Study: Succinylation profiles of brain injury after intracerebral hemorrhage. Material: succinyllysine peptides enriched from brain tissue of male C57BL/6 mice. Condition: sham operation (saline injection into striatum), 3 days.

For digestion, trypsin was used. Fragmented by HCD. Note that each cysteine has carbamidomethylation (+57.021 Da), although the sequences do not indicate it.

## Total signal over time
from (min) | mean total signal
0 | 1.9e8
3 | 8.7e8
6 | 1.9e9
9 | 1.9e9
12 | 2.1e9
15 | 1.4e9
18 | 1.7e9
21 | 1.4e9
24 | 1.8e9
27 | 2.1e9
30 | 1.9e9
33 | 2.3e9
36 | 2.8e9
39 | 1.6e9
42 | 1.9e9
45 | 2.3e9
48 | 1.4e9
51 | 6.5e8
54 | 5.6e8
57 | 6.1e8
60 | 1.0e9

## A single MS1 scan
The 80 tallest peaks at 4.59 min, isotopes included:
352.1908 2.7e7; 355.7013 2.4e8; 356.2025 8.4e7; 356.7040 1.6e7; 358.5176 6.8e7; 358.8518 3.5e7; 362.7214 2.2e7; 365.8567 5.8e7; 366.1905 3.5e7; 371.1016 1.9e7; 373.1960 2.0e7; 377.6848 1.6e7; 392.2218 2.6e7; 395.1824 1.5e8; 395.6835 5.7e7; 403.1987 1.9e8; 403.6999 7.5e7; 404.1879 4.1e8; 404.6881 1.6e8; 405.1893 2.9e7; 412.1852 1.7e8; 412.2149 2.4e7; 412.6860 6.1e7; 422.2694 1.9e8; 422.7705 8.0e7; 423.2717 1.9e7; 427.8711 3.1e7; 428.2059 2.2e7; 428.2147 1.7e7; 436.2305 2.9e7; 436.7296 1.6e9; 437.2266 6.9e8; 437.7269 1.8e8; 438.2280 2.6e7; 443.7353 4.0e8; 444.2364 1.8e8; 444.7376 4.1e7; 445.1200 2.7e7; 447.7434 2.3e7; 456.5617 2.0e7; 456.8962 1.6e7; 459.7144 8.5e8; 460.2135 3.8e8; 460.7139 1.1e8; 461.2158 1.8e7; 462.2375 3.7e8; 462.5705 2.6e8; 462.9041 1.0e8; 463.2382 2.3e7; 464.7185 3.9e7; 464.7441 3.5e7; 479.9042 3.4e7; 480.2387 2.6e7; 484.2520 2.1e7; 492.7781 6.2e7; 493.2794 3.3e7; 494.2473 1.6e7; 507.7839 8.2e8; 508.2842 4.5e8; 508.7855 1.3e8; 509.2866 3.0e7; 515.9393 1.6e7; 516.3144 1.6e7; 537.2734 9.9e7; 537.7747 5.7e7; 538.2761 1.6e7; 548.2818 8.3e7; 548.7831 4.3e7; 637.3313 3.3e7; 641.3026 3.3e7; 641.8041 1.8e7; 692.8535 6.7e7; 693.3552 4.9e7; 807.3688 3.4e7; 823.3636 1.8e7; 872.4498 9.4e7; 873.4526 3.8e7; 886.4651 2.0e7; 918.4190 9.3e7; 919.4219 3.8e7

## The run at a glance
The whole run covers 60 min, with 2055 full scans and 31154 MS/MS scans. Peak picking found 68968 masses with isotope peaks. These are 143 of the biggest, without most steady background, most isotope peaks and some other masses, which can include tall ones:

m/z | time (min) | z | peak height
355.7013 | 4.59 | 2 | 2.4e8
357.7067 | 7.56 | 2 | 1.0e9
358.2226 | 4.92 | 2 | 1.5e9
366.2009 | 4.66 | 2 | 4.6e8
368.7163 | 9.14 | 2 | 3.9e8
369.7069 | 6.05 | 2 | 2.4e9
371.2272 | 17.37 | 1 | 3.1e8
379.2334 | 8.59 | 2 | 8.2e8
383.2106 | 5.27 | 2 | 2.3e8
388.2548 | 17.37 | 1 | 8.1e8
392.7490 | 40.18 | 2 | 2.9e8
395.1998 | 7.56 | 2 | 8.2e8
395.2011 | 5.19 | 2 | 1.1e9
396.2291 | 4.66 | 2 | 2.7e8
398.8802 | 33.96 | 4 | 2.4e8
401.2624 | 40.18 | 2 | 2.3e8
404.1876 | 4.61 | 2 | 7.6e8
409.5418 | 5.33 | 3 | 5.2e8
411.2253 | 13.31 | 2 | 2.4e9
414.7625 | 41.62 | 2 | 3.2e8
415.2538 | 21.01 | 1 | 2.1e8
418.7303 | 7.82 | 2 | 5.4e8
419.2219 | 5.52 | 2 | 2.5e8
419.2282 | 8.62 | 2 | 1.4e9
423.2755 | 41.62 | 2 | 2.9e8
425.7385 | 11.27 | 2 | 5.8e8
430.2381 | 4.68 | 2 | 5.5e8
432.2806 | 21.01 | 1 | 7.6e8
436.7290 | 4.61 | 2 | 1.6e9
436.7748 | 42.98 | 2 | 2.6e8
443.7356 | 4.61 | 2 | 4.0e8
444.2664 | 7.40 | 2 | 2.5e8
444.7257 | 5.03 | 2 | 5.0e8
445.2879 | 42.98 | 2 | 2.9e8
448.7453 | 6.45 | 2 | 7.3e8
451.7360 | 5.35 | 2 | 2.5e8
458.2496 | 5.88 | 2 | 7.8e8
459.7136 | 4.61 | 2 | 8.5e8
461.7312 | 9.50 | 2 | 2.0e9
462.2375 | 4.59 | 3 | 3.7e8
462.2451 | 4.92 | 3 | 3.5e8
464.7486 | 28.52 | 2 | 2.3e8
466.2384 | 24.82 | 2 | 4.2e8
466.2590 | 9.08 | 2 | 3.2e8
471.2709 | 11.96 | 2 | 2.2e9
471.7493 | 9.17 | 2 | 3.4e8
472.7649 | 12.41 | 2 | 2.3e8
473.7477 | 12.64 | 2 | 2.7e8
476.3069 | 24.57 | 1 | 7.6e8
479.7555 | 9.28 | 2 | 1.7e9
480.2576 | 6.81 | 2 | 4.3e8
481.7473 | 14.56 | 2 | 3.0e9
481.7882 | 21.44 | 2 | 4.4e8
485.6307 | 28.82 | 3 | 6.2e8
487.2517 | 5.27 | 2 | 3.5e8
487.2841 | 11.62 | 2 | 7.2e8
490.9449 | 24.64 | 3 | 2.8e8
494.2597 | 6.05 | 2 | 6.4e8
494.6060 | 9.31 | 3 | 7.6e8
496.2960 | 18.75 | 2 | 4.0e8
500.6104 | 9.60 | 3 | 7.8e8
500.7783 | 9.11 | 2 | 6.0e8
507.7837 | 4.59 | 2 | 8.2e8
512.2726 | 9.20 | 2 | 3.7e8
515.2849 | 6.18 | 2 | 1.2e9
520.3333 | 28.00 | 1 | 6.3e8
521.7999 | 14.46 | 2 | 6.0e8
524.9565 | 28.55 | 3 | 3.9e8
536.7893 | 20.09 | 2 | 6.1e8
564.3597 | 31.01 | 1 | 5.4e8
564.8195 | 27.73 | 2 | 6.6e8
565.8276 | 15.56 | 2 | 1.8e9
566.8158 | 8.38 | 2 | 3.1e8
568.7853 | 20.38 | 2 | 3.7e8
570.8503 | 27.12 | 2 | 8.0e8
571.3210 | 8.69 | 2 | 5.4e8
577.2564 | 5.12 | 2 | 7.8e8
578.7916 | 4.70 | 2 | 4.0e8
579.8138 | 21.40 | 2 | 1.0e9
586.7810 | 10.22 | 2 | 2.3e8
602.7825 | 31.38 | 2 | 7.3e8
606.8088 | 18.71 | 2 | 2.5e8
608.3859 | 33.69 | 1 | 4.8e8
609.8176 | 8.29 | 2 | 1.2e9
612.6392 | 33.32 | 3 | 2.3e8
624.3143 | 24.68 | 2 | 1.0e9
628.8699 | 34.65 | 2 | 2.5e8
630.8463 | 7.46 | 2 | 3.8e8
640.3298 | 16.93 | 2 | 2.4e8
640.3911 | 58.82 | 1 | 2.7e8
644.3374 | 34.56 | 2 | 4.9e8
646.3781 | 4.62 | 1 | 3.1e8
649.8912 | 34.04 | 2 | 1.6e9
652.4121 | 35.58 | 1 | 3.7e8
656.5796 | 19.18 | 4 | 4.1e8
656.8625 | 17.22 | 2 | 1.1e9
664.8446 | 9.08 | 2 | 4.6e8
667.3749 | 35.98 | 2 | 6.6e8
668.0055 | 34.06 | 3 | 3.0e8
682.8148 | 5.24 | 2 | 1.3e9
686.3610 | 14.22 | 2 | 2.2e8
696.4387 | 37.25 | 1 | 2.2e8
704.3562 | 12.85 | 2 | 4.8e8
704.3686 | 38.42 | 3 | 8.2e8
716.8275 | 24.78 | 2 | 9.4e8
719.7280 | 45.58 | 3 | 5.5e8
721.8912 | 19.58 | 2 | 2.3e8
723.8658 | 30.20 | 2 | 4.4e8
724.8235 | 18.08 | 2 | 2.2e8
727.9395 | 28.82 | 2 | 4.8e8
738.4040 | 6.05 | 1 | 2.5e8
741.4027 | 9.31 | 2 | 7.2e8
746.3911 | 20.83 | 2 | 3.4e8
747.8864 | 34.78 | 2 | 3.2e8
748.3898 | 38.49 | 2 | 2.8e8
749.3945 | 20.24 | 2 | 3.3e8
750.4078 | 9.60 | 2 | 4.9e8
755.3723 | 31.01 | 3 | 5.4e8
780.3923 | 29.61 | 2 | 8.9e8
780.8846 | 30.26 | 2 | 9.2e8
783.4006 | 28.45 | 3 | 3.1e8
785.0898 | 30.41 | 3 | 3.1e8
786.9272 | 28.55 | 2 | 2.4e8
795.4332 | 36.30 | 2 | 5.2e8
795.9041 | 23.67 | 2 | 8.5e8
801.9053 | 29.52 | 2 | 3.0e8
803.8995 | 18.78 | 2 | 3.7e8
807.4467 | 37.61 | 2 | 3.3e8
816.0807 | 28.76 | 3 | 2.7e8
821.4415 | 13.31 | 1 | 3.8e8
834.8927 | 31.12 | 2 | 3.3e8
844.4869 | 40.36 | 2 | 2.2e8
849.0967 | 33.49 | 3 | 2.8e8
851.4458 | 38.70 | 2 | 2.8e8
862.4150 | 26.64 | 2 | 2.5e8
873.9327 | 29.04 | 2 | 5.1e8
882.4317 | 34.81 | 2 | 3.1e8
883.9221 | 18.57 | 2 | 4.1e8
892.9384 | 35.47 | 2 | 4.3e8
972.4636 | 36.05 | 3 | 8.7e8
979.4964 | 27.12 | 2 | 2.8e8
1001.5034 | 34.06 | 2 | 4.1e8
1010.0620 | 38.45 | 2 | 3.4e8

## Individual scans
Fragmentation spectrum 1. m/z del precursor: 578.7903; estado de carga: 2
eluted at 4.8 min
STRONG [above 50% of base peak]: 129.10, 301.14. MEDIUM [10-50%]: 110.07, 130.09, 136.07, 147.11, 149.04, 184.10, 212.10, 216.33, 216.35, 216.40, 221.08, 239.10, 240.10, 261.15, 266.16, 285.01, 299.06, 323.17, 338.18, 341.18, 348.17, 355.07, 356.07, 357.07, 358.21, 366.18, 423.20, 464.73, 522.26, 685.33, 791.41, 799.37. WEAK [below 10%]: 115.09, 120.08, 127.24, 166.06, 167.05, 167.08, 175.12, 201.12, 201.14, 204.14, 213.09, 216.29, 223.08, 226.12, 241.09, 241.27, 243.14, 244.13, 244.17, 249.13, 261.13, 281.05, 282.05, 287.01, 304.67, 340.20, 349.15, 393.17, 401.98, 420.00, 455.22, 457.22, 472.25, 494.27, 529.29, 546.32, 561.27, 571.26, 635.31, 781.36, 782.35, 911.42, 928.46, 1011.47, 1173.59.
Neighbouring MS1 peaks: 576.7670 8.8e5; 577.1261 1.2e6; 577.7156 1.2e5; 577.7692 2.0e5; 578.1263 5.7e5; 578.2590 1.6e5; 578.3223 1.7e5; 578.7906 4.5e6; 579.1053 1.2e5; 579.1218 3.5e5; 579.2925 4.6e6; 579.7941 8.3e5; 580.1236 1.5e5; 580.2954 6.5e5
Best candidate: K[+100.0160]HGVYNPNK
Assignment confidence: confident, 99%
Protein: Malate dehydrogenase, mitochondrial (Mdh2, P08249)
Matched peaks:
- 110.07: H immonium
- 129.10: y1-H2O
- 130.09: y1-NH3
- 136.07: Y immonium
- 147.11: y1
- 201.12: a1
- 243.14: y2-H2O
- 244.13: y2-NH3
- 261.15: y2
- 338.18: a2
- 340.20: y3-H2O
- 341.18: y3-NH3
- 348.17: b2-H2O
- 349.15: b2-NH3
- 358.21: y3
- 366.18: b2
- 423.20: b3
- 455.22: y4-NH3
- 457.22: int. HGVY
- 464.73: y8++
- 472.25: y4
- 494.27: a4
- 522.26: b4
- 635.31: y5
- 685.33: b5
- 781.36: b6-H2O
- 782.35: b6-NH3
- 791.41: y7
- 799.37: b6
- 928.46: y8

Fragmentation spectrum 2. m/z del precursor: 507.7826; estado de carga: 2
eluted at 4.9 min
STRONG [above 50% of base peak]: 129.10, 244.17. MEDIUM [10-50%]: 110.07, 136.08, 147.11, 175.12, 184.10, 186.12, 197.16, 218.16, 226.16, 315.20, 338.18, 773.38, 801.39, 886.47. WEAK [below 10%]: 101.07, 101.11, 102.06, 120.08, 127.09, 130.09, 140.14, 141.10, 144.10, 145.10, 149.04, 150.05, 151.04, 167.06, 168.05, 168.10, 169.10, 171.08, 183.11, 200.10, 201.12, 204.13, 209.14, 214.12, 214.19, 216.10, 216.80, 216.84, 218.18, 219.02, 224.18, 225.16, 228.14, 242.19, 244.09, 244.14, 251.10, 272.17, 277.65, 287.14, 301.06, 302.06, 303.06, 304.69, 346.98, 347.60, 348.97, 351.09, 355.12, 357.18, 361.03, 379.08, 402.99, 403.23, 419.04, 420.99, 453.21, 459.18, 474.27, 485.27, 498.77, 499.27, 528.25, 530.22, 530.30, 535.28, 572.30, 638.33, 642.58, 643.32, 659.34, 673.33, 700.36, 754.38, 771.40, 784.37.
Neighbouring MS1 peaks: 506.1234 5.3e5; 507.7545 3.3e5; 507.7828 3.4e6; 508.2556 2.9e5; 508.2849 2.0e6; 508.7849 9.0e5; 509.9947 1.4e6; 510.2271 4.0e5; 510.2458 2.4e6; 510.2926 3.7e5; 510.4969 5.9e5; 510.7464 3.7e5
Best candidate: KLNESQAPK
Assignment confidence: confident, 99%
Protein: Immunoglobulin G-binding protein A (spa, P38507, Staphylococcus aureus), a common contaminant
Matched peaks:
- 101.07: Q immonium
- 101.11: a1
- 102.06: E immonium
- 129.10: y1-H2O
- 130.09: y1-NH3
- 147.11: y1
- 214.19: a2
- 224.18: b2-H2O
- 225.16: b2-NH3
- 226.16: y2-H2O
- 242.19: b2
- 244.17: y2
- 277.65: b5-H2O++
- 287.14: int. SQA
- 315.20: y3
- 357.18: int. LNE
- 459.18: int. NESQ
- 485.27: b4
- 498.77: precursor-H2O++
- 499.27: precursor-NH3++
- 530.30: y5
- 572.30: b5
- 659.34: y6
- 700.36: b6
- 754.38: b7-NH3
- 771.40: b7
- 773.38: y7
- 886.47: y8

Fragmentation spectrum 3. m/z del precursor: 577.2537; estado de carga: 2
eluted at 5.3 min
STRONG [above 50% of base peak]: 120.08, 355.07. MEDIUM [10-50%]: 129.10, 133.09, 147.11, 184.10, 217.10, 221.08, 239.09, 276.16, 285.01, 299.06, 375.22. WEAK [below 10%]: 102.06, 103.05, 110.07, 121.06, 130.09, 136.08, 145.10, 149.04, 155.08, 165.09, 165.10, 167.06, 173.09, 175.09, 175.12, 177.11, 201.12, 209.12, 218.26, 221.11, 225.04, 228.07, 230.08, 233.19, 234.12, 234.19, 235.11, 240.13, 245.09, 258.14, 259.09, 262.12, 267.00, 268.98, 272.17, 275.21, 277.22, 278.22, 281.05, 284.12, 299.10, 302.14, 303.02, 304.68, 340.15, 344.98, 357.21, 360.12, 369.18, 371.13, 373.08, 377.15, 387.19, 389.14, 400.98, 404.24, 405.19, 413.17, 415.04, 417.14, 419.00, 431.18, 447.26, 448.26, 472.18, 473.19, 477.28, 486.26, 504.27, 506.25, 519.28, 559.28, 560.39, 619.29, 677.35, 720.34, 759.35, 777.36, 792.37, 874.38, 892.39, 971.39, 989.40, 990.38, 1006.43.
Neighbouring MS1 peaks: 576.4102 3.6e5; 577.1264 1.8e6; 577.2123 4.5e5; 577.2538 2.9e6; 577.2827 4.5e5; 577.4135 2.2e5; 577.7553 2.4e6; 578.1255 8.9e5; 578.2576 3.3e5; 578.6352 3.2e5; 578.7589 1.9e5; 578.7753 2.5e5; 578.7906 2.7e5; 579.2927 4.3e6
Best candidate: FNDGTDEK[+100.0160]K
Assignment confidence: confident, 99%
Protein: ATP synthase F(1) complex subunit alpha, mitochondrial (Atp5f1a, Q03265)
Matched peaks:
- 102.06: E immonium
- 120.08: F immonium
- 129.10: y1-H2O
- 130.09: y1-NH3
- 147.11: y1
- 234.12: a2
- 245.09: b2-NH3
- 262.12: b2
- 357.21: y2-H2O
- 360.12: b3-NH3
- 375.22: y2
- 377.15: b3
- 417.14: b4-NH3
- 473.19: int. DEK[+100.0160]
- 486.26: y3-H2O
- 504.27: y3
- 619.29: y4
- 720.34: y5
- 759.35: y6-H2O
- 777.36: y6
- 874.38: y7-H2O
- 892.39: y7
- 1006.43: y8

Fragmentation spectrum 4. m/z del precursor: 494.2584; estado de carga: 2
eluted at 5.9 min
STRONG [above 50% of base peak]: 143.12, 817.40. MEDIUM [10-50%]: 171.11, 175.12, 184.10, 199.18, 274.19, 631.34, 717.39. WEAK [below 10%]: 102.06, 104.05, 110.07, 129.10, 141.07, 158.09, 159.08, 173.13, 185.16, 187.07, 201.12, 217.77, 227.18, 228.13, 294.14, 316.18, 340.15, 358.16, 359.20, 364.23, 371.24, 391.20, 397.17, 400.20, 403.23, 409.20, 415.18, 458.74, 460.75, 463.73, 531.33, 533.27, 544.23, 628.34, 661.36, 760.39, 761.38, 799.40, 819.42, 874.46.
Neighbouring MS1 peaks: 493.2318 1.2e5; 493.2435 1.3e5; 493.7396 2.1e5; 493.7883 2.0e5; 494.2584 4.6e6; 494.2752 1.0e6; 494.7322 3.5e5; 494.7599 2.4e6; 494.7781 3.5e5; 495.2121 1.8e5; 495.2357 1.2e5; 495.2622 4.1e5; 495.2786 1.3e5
Best candidate: AVGEK[+100.0160]EVR
Assignment confidence: confident, 99%
Protein: NADH dehydrogenase [ubiquinone] 1 alpha subcomplex subunit 9, mitochondrial (Ndufa9, Q9DC69)
Matched peaks:
- 102.06: E immonium
- 143.12: a2
- 158.09: y1-NH3
- 159.08: int. GE-CO
- 171.11: b2
- 175.12: y1
- 187.07: int. GE
- 228.13: b3
- 274.19: y2
- 316.18: y4++
- 340.15: int. EK[+100.0160]-H2O
- 358.16: int. EK[+100.0160]
- 397.17: int. GEK[+100.0160]-H2O
- 400.20: y6-H2O++
- 403.23: y3
- 409.20: y6++
- 415.18: int. GEK[+100.0160]
- 458.74: y7++
- 544.23: int. GEK[+100.0160]E
- 631.34: y4
- 760.39: y5
- 799.40: y6-H2O
- 817.40: y6

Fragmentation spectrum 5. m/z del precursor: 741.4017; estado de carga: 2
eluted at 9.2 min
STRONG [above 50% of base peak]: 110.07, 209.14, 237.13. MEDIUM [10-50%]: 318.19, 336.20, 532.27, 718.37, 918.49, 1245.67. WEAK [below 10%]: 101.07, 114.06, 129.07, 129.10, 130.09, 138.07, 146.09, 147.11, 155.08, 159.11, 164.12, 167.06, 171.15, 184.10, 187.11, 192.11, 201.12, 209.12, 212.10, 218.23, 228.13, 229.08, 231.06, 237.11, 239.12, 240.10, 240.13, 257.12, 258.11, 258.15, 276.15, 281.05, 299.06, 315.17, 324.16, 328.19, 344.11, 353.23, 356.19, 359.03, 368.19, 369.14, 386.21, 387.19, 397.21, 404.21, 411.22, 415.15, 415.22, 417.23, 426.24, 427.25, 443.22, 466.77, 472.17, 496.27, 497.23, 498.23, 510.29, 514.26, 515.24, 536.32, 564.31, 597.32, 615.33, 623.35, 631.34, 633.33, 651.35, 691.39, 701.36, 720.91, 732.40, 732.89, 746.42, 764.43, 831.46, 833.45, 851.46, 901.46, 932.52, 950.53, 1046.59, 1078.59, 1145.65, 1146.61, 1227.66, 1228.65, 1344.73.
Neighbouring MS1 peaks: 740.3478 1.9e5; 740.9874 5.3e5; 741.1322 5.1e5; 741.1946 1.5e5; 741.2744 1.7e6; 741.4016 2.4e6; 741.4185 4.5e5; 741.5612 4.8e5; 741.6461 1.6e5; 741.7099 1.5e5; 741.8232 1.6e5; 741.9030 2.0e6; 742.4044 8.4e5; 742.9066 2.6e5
Best candidate: HVVK[+100.0160]SISVQQEK
Assignment confidence: confident, 99%
Protein: ATP synthase peripheral stalk subunit b, mitochondrial (Atp5pb, Q9CQQ7)
Matched peaks:
- 101.07: Q immonium
- 110.07: H immonium
- 129.10: y1-H2O
- 130.09: y1-NH3
- 147.11: y1
- 159.11: int. SV-CO
- 187.11: int. SV
- 201.12: int. SI
- 209.14: a2
- 228.13: int. VQ
- 237.13: b2
- 240.10: int. QE-H2O
- 257.12: int. QQ
- 258.11: int. QE
- 258.15: y2-H2O
- 276.15: y2
- 315.17: int. SVQ
- 318.19: b3-H2O
- 328.19: int. VK[+100.0160]
- 336.20: b3
- 356.19: int. VQQ
- 386.21: y3-H2O
- 387.19: y3-NH3
- 397.21: int. VK[+100.0160]S-H2O
- 404.21: y3
- 415.22: int. VK[+100.0160]S
- 417.23: b7-H2O++
- 426.24: b7++
- 427.25: int. VVK[+100.0160]
- 443.22: int. SVQQ
- 466.77: b8-H2O++
- 514.26: y4-H2O
- 515.24: y4-NH3
- 532.27: y4
- 536.32: a4
- 564.31: b4
- 623.35: a5
- 631.34: y5
- 633.33: b5-H2O
- 651.35: b5
- 718.37: y6
- 732.89: precursor-NH3++
- 746.42: b6-H2O
- 764.43: b6
- 831.46: y7
- 833.45: b7-H2O
- 851.46: b7
- 901.46: y8-NH3
- 918.49: y8
- 932.52: b8-H2O
- 950.53: b8
- 1078.59: b9
- 1146.61: y9
- 1227.66: y10-H2O
- 1245.67: y10
- 1344.73: y11

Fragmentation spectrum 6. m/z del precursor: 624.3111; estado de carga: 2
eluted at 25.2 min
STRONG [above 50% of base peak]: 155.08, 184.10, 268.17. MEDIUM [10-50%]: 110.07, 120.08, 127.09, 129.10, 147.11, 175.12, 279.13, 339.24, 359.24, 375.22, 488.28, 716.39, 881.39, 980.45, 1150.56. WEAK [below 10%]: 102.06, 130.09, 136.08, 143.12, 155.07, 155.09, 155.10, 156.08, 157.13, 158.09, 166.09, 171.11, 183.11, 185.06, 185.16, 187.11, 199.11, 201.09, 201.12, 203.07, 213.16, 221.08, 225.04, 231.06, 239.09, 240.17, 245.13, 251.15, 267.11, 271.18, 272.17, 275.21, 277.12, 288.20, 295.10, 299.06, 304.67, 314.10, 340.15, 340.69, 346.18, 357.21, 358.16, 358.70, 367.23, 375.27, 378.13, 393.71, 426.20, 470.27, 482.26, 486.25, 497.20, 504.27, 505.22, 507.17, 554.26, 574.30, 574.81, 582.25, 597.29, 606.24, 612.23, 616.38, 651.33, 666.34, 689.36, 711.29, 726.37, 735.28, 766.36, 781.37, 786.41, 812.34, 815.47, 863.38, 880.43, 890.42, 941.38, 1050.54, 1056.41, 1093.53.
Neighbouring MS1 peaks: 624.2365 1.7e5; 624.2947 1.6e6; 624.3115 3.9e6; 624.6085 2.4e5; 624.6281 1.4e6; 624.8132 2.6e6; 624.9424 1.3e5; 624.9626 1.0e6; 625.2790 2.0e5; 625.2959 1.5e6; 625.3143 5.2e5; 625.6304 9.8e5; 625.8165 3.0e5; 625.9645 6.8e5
Best candidate: PGLVDDFEK[+100.0160]K
Assignment confidence: fairly confident, 90%
Protein: ATP synthase peripheral stalk subunit d, mitochondrial (Atp5pd, Q9DCX2)
Matched peaks:
- 102.06: E immonium
- 120.08: F immonium
- 127.09: a2
- 129.10: y1-H2O
- 130.09: y1-NH3
- 143.12: int. GL-CO
- 147.11: y1
- 155.08: b2
- 171.11: int. GL
- 185.16: int. LV-CO
- 203.07: int. DD-CO
- 213.16: int. LV
- 231.06: int. DD
- 240.17: a3
- 268.17: b3
- 277.12: int. FE
- 339.24: a4
- 340.15: int. EK[+100.0160]-H2O
- 357.21: y2-H2O
- 358.16: int. EK[+100.0160]
- 367.23: b4
- 375.22: y2
- 378.13: int. DDF
- 482.26: b5
- 486.25: y3-H2O
- 504.27: y3
- 507.17: int. DDFE
- 597.29: b6
- 651.33: y4
- 766.36: y5
- 863.38: y6-H2O
- 881.39: y6
- 980.45: y7
- 1093.53: y8
- 1150.56: y9

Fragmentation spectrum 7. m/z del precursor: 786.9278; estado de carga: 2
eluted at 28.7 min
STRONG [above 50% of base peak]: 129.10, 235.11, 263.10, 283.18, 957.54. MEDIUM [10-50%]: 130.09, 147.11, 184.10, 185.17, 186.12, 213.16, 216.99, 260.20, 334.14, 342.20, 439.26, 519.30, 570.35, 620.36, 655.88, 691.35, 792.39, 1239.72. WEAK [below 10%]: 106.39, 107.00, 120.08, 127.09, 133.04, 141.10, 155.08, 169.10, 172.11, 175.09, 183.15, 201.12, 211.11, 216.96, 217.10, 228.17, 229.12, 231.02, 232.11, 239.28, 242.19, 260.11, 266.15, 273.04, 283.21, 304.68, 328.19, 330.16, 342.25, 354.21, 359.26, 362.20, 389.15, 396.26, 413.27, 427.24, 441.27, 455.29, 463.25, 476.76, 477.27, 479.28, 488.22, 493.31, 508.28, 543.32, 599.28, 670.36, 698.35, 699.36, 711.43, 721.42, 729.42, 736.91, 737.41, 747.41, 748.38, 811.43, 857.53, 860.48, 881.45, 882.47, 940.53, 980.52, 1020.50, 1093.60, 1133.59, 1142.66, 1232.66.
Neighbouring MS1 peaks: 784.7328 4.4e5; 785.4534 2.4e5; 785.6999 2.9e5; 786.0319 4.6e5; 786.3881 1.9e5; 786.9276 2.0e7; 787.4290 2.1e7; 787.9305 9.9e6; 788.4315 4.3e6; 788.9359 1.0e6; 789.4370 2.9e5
Best candidate: DFAPGKPLK[+100.0160]CVIK
Assignment confidence: confident, 99%
Protein: Aconitate hydratase, mitochondrial (Aco2, Q99KI0)
Matched peaks:
- 120.08: F immonium
- 127.09: int. PG-CO
- 129.10: y1-H2O
- 130.09: y1-NH3
- 133.04: C(cam) immonium
- 141.10: int. AP-CO
- 147.11: y1
- 155.08: int. PG
- 169.10: int. AP
- 185.17: int. VI-CO
- 186.12: int. GK
- 213.16: int. VI
- 232.11: int. CV-CO
- 235.11: a2
- 242.19: y2-H2O
- 260.11: int. CV
- 260.20: y2
- 263.10: b2
- 283.18: int. PGK
- 334.14: b3
- 342.20: int. LK[+100.0160]
- 354.21: int. APGK
- 359.26: y3
- 389.15: int. K[+100.0160]C
- 396.26: int. GKPL
- 439.26: int. PLK[+100.0160]
- 479.28: y7++
- 488.22: b5
- 493.31: int. PGKPL
- 519.30: y4
- 543.32: y8++
- 599.28: b6-NH3
- 620.36: y10++
- 655.88: y11++
- 698.35: int. PLK[+100.0160]CV
- 721.42: int. PGKPLK[+100.0160]
- 729.42: y12++
- 747.41: y5
- 860.48: y6
- 957.54: y7
- 1142.66: y9
- 1239.72: y10

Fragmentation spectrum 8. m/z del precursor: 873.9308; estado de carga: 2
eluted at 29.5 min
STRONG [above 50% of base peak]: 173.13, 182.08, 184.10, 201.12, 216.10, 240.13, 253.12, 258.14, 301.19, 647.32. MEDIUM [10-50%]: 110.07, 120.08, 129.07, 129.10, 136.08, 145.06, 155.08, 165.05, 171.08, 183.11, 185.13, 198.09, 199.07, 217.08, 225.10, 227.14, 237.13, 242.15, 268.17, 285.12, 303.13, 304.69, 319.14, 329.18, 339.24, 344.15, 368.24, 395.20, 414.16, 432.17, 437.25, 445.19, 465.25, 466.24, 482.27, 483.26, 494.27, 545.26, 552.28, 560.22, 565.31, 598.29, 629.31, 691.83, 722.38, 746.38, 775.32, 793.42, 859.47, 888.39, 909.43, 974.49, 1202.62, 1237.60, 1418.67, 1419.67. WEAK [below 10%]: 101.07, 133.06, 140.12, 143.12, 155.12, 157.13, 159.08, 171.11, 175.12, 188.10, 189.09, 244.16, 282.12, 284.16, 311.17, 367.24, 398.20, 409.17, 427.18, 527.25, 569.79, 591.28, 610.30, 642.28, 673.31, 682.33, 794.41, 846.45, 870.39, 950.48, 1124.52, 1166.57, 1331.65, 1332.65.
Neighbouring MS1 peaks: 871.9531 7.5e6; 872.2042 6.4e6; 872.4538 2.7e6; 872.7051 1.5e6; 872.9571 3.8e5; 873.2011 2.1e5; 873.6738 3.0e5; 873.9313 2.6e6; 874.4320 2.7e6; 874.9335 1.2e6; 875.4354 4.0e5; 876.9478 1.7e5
Best candidate: ISGASEK[+100.0160]DIVHSGLAY
Assignment confidence: fairly confident, 90%
Protein: Glutamate dehydrogenase 1, mitochondrial (Glud1, P26443)
Matched peaks:
- 101.07: int. GA-CO
- 110.07: H immonium
- 129.07: int. GA
- 136.08: Y immonium
- 143.12: int. GL-CO
- 145.06: int. SG
- 157.13: int. LA-CO
- 159.08: int. AS
- 171.11: int. GL
- 173.13: a2
- 182.08: y1
- 183.11: b2-H2O
- 185.13: int. LA
- 189.09: int. SE-CO
- 198.09: int. SGA-H2O
- 199.07: int. SE-H2O
- 201.12: b2
- 216.10: int. SGA
- 217.08: int. SE
- 225.10: int. HS
- 237.13: int. VH
- 240.13: b3-H2O
- 242.15: int. GLA
- 253.12: y2
- 258.14: b3
- 301.19: a4
- 303.13: int. SGAS
- 311.17: b4-H2O
- 329.18: b4
- 344.15: int. K[+100.0160]D
- 395.20: int. HSGL
- 398.20: b5-H2O
- 427.18: int. SEK[+100.0160]-H2O
- 437.25: int. IVHS
- 445.19: int. SEK[+100.0160]
- 465.25: int. DIVH
- 527.25: b6-H2O
- 545.26: b6
- 560.22: int. SEK[+100.0160]D
- 610.30: b11-H2O++
- 629.31: y6-H2O
- 647.32: y6
- 682.33: b13-H2O++
- 746.38: y7
- 859.47: y8
- 870.39: b8-H2O
- 888.39: b8
- 974.49: y9
- 1202.62: y10
- 1237.60: b11
- 1331.65: y11
- 1332.65: y11 isotope
- 1418.67: y12
- 1419.67: y12 isotope

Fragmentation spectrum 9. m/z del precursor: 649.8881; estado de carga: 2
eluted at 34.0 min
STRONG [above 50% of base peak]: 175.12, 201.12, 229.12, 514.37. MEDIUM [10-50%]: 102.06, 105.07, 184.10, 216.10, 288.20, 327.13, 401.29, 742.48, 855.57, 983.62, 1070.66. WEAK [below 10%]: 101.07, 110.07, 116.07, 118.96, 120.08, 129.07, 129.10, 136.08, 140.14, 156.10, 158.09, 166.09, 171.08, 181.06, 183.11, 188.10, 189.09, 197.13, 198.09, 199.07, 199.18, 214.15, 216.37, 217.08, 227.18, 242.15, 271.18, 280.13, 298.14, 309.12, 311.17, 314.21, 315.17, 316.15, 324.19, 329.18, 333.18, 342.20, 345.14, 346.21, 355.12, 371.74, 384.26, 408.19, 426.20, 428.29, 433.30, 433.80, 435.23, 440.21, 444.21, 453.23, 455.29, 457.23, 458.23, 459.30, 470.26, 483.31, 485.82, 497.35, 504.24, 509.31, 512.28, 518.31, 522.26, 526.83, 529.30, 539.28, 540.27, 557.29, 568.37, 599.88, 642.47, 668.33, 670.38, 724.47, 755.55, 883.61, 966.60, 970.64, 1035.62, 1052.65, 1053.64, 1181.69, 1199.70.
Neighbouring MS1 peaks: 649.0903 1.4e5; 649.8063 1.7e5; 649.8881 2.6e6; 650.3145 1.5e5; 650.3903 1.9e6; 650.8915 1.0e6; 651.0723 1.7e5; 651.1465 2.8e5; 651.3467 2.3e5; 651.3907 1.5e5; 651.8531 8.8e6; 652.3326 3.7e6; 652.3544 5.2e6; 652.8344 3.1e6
Best candidate: VESQLK[+100.0160]ILIR
Assignment confidence: fairly confident, 90%
Protein: Aspartate aminotransferase, mitochondrial (Got2, P05202)
Matched peaks:
- 101.07: Q immonium
- 102.06: E immonium
- 158.09: y1-NH3
- 175.12: y1
- 188.10: int. SQ-CO
- 189.09: int. ES-CO
- 198.09: int. SQ-H2O
- 199.07: int. ES-H2O
- 199.18: int. IL-CO
- 201.12: a2
- 214.15: int. QL-CO
- 216.10: int. SQ
- 217.08: int. ES
- 227.18: int. IL
- 229.12: b2
- 242.15: int. QL
- 271.18: y2-NH3
- 288.20: y2
- 298.14: b3-H2O
- 311.17: int. SQL-H2O
- 314.21: int. LK[+100.0160]-CO
- 316.15: b3
- 327.13: int. ESQ-H2O
- 329.18: int. SQL
- 342.20: int. LK[+100.0160]
- 345.14: int. ESQ
- 371.74: y5++
- 384.26: y3-NH3
- 401.29: y3
- 426.20: b4-H2O
- 428.29: y6++
- 444.21: b4
- 455.29: int. LK[+100.0160]I
- 458.23: int. ESQL
- 470.26: int. QLK[+100.0160]
- 497.35: y4-NH3
- 514.37: y4
- 526.83: y8-H2O++
- 529.30: a5
- 539.28: b5-H2O
- 540.27: b5-NH3
- 557.29: b5
- 568.37: int. LK[+100.0160]IL
- 742.48: y5
- 855.57: y6
- 966.60: y7-NH3
- 983.62: y7
- 1052.65: y8-H2O
- 1053.64: y8-NH3
- 1070.66: y8
- 1181.69: y9-H2O
- 1199.70: y9

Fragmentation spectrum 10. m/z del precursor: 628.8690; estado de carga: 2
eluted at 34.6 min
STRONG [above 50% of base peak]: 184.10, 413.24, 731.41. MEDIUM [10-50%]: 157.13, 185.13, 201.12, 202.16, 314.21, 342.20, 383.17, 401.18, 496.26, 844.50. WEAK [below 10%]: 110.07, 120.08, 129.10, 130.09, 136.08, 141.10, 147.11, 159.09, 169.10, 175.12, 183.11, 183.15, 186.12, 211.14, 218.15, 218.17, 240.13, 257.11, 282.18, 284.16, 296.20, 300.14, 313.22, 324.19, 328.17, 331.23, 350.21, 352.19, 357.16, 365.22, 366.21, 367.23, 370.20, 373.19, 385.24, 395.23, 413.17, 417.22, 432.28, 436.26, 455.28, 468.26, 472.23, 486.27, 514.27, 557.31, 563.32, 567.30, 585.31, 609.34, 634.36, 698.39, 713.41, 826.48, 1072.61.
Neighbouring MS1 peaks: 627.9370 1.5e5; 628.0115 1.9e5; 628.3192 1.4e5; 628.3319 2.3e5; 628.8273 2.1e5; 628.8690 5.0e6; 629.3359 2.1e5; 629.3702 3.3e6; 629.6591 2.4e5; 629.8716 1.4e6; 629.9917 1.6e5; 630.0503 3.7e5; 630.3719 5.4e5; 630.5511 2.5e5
Best candidate: ALK[+100.0160]IPAMTIAK
Assignment confidence: confident, 99%
Protein: 60 kDa heat shock protein, mitochondrial (Hspd1, P63038)
Matched peaks:
- 129.10: y1-H2O
- 130.09: y1-NH3
- 141.10: int. PA-CO
- 147.11: y1
- 157.13: a2
- 169.10: int. PA
- 183.15: int. IP-CO
- 185.13: b2
- 201.12: y2-NH3
- 211.14: int. IP
- 218.15: y2
- 282.18: int. IPA
- 300.14: int. PAM
- 313.22: y3-H2O
- 314.21: y3-NH3
- 331.23: y3
- 342.20: int. LK[+100.0160]
- 366.21: y7++
- 385.24: a3
- 395.23: b3-H2O
- 401.18: int. PAMT
- 413.24: b3
- 417.22: int. AMTI
- 432.28: y4
- 455.28: int. LK[+100.0160]I
- 514.27: int. PAMTI
- 563.32: y5
- 585.31: int. PAMTIA
- 634.36: y6
- 731.41: y7
- 826.48: y8-H2O
- 844.50: y8
- 1072.61: y9

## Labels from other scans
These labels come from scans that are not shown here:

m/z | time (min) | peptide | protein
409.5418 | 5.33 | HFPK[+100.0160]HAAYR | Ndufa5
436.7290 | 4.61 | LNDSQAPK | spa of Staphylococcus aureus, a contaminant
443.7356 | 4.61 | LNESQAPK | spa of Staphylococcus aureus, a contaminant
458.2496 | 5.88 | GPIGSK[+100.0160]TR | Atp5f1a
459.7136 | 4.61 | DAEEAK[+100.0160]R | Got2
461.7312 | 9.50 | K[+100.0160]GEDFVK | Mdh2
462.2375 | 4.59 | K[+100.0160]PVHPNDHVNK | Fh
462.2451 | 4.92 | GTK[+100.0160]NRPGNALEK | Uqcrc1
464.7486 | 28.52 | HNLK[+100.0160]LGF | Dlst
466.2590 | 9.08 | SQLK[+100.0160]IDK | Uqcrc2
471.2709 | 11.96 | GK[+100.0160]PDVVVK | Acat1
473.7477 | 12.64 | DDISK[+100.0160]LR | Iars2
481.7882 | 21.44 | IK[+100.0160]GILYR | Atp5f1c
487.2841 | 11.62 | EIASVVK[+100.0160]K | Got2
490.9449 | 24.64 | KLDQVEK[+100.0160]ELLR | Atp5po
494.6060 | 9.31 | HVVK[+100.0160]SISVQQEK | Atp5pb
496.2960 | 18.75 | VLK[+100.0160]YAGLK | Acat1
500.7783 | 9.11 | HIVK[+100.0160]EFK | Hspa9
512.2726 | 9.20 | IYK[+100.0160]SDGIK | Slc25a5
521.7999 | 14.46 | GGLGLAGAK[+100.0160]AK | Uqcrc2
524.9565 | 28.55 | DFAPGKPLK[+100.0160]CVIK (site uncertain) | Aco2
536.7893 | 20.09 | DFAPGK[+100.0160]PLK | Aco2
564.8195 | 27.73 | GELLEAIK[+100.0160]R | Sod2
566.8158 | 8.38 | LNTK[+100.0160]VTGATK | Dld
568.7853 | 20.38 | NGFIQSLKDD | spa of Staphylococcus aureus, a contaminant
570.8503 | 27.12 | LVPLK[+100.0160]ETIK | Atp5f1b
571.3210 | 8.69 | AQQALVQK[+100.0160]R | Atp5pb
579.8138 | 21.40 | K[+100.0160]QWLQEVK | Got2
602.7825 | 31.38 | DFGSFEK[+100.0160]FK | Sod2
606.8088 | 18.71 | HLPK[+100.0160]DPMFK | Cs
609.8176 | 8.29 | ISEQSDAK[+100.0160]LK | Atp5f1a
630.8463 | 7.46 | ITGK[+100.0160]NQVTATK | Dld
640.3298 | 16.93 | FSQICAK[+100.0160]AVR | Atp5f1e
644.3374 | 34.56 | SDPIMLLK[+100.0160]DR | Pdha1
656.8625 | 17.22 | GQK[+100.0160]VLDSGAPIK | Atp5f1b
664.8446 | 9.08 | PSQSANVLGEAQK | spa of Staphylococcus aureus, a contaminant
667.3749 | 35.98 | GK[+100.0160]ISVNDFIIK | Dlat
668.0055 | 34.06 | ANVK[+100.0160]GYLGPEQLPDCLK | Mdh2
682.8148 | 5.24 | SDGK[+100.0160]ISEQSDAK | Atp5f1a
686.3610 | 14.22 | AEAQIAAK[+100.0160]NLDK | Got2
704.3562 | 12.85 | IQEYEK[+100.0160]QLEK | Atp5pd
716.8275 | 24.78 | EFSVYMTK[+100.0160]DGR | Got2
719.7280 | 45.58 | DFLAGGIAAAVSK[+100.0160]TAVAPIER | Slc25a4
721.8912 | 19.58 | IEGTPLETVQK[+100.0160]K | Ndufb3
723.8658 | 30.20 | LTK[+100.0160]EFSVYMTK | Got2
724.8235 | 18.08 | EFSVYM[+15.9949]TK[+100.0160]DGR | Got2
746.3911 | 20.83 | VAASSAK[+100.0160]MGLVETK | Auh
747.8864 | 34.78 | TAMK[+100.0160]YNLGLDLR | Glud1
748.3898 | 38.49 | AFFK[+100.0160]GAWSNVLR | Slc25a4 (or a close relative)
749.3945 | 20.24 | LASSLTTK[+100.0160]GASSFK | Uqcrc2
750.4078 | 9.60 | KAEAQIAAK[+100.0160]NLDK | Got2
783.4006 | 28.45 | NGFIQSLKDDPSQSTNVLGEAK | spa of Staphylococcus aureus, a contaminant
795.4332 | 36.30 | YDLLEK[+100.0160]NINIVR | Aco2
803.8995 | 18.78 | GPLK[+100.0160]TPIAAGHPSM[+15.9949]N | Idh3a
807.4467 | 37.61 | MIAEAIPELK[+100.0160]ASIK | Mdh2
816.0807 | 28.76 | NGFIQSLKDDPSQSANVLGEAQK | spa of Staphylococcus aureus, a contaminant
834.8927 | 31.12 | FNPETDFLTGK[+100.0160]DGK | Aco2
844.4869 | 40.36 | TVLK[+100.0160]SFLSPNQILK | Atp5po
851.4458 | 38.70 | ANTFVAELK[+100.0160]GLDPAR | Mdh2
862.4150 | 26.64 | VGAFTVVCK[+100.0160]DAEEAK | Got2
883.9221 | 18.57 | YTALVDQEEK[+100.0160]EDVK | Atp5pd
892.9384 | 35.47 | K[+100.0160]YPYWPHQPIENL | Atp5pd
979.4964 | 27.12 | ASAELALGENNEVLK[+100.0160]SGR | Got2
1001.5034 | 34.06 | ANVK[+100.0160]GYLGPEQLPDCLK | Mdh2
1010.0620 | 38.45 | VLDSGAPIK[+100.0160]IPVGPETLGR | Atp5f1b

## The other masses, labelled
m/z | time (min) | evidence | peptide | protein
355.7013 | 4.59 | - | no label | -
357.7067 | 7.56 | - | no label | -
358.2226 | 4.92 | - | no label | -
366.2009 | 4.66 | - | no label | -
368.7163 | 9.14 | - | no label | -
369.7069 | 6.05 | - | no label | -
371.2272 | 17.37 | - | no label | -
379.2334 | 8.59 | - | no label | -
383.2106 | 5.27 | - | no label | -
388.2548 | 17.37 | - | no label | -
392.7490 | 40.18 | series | likely a PEG-type polymer or detergent, in a series 44.026 Da apart in neutral mass | -
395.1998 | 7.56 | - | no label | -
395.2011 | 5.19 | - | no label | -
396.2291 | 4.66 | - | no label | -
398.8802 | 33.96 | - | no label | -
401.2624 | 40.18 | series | likely a PEG-type polymer or detergent, in a series 44.026 Da apart in neutral mass | -
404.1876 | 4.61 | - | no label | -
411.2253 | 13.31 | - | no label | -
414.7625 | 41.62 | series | likely a PEG-type polymer or detergent, in a series 44.026 Da apart in neutral mass | -
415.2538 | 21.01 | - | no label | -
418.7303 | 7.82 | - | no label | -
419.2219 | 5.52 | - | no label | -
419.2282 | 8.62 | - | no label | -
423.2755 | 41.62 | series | likely a PEG-type polymer or detergent, in a series 44.026 Da apart in neutral mass | -
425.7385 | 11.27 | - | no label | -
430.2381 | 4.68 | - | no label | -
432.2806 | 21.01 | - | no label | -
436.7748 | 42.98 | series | likely a PEG-type polymer or detergent, in a series 44.026 Da apart in neutral mass | -
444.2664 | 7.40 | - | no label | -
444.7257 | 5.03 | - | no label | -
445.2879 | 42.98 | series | likely a PEG-type polymer or detergent, in a series 44.026 Da apart in neutral mass | -
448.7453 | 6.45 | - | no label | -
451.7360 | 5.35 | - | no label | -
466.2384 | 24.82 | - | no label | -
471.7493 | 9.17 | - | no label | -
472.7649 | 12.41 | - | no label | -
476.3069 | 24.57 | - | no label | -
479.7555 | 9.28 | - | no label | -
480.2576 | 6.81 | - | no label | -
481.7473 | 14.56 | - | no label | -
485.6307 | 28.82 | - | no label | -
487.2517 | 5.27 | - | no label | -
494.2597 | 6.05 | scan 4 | AVGEK[+100.0160]EVR | Ndufa9
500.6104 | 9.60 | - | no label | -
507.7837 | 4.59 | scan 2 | KLNESQAPK | spa of Staphylococcus aureus, a contaminant
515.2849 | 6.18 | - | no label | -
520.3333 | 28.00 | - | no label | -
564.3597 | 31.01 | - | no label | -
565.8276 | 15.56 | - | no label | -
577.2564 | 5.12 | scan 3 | FNDGTDEK[+100.0160]K | Atp5f1a
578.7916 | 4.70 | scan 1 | K[+100.0160]HGVYNPNK | Mdh2
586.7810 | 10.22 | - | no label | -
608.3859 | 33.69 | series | likely a PEG-type polymer or detergent, in a series 44.026 Da apart in neutral mass | -
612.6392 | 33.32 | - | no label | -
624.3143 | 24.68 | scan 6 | PGLVDDFEK[+100.0160]K | Atp5pd
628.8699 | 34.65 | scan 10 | ALK[+100.0160]IPAMTIAK | Hspd1
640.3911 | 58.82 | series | likely a PEG-type polymer or detergent, in a series 44.026 Da apart in neutral mass | -
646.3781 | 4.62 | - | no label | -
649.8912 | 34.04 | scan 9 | VESQLK[+100.0160]ILIR | Got2
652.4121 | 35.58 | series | likely a PEG-type polymer or detergent, in a series 44.026 Da apart in neutral mass | -
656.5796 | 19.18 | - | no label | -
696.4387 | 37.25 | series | likely a PEG-type polymer or detergent, in a series 44.026 Da apart in neutral mass | -
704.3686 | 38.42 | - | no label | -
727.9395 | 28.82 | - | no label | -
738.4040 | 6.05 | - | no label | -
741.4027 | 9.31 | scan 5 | HVVK[+100.0160]SISVQQEK | Atp5pb
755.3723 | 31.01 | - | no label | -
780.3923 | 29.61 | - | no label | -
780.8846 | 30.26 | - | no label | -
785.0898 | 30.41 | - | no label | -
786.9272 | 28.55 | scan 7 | DFAPGKPLK[+100.0160]CVIK | Aco2
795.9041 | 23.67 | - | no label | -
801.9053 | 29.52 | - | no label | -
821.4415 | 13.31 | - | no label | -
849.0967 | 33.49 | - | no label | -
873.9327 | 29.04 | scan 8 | ISGASEK[+100.0160]DIVHSGLAY | Glud1
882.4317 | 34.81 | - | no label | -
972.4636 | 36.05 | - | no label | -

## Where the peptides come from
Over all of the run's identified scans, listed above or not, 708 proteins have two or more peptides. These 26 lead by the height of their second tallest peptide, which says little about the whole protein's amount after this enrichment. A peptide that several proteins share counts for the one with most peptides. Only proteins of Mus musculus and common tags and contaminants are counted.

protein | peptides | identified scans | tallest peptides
ATP synthase F(1) complex subunit alpha, mitochondrial (Atp5f1a, Q03265) | 49 | 95 | 1.3e9 1.2e9 7.8e8
Malate dehydrogenase, mitochondrial (Mdh2, P08249) | 50 | 169 | 2.0e9 1.1e9 4.1e8
Aspartate aminotransferase, mitochondrial (Got2, P05202) | 96 | 394 | 1.6e9 1.0e9 9.4e8
Immunoglobulin G-binding protein A (spa, P38507, Staphylococcus aureus), a common contaminant | 59 | 179 | 1.6e9 8.2e8 4.6e8
ATP synthase F(1) complex catalytic subunit beta, mitochondrial (Atp5f1b, P56480) | 47 | 109 | 1.1e9 8.0e8 3.4e8
Superoxide dismutase [Mn], mitochondrial (Sod2, P09671) | 45 | 125 | 7.3e8 6.6e8 1.7e8
ATP synthase peripheral stalk subunit b, mitochondrial (Atp5pb, Q9CQQ7) | 29 | 96 | 7.6e8 5.4e8 1.4e8
Aconitate hydratase, mitochondrial (Aco2, Q99KI0) | 67 | 192 | 6.1e8 5.2e8 3.9e8
ATP synthase peripheral stalk subunit d, mitochondrial (Atp5pd, Q9DCX2) | 31 | 98 | 1.0e9 4.8e8 4.3e8
ADP/ATP translocase 1 (Slc25a4, P48962) | 45 | 109 | 5.5e8 4.5e8 2.8e8
Acetyl-CoA acetyltransferase, mitochondrial (Acat1, Q8QZT1) | 22 | 60 | 2.2e9 4.0e8 1.8e8
Cytochrome b-c1 complex subunit 2, mitochondrial (Uqcrc2, Q9DB77) | 25 | 68 | 6.0e8 3.3e8 3.2e8
Glutamate dehydrogenase 1, mitochondrial (Glud1, P26443) | 44 | 120 | 5.1e8 3.2e8 2.0e8
Dihydrolipoyl dehydrogenase, mitochondrial (Dld, O08749) | 45 | 91 | 3.8e8 3.1e8 2.0e8
Cytochrome b-c1 complex subunit 1, mitochondrial (Uqcrc1, Q9CZ13) | 26 | 51 | 3.5e8 2.6e8 8.4e7
ATP synthase peripheral stalk subunit OSCP, mitochondrial (Atp5po, Q9DB20) | 20 | 66 | 2.8e8 2.2e8 1.7e8
Methylglutaconyl-CoA hydratase, mitochondrial (Auh, Q9JLZ3) | 15 | 86 | 3.4e8 2.0e8 1.8e8
ATP synthase F(1) complex subunit gamma, mitochondrial (Atp5f1c, Q91VR2) | 26 | 59 | 4.4e8 2.0e8 1.5e8
Dihydrolipoyllysine-residue acetyltransferase component of pyruvate dehydrogenase complex, mitochondrial (Dlat, Q8BMF4) | 13 | 45 | 6.6e8 1.9e8 3.6e7
Pyruvate dehydrogenase E1 component subunit alpha, somatic form, mitochondrial (Pdha1, P35486) | 20 | 81 | 4.9e8 1.8e8 1.7e8
Isocitrate dehydrogenase [NAD] subunit alpha, mitochondrial (Idh3a, Q9D6R2) | 32 | 55 | 3.7e8 1.8e8 4.3e7
Fumarate hydratase, mitochondrial (Fh, P97807) | 31 | 116 | 3.7e8 1.7e8 1.5e8
ADP/ATP translocase 2 (Slc25a5, P51881) | 22 | 32 | 3.7e8 1.7e8 2.3e7
4-aminobutyrate aminotransferase, mitochondrial (Abat, P61922) | 28 | 58 | 1.7e8 1.5e8 3.5e7
Citrate synthase, mitochondrial (Cs, Q9CZU6) | 34 | 120 | 2.5e8 1.3e8 9.9e7
Glutaminase kidney isoform, mitochondrial (Gls, D3Z7P3) | 21 | 49 | 1.3e8 1.3e8 6.7e7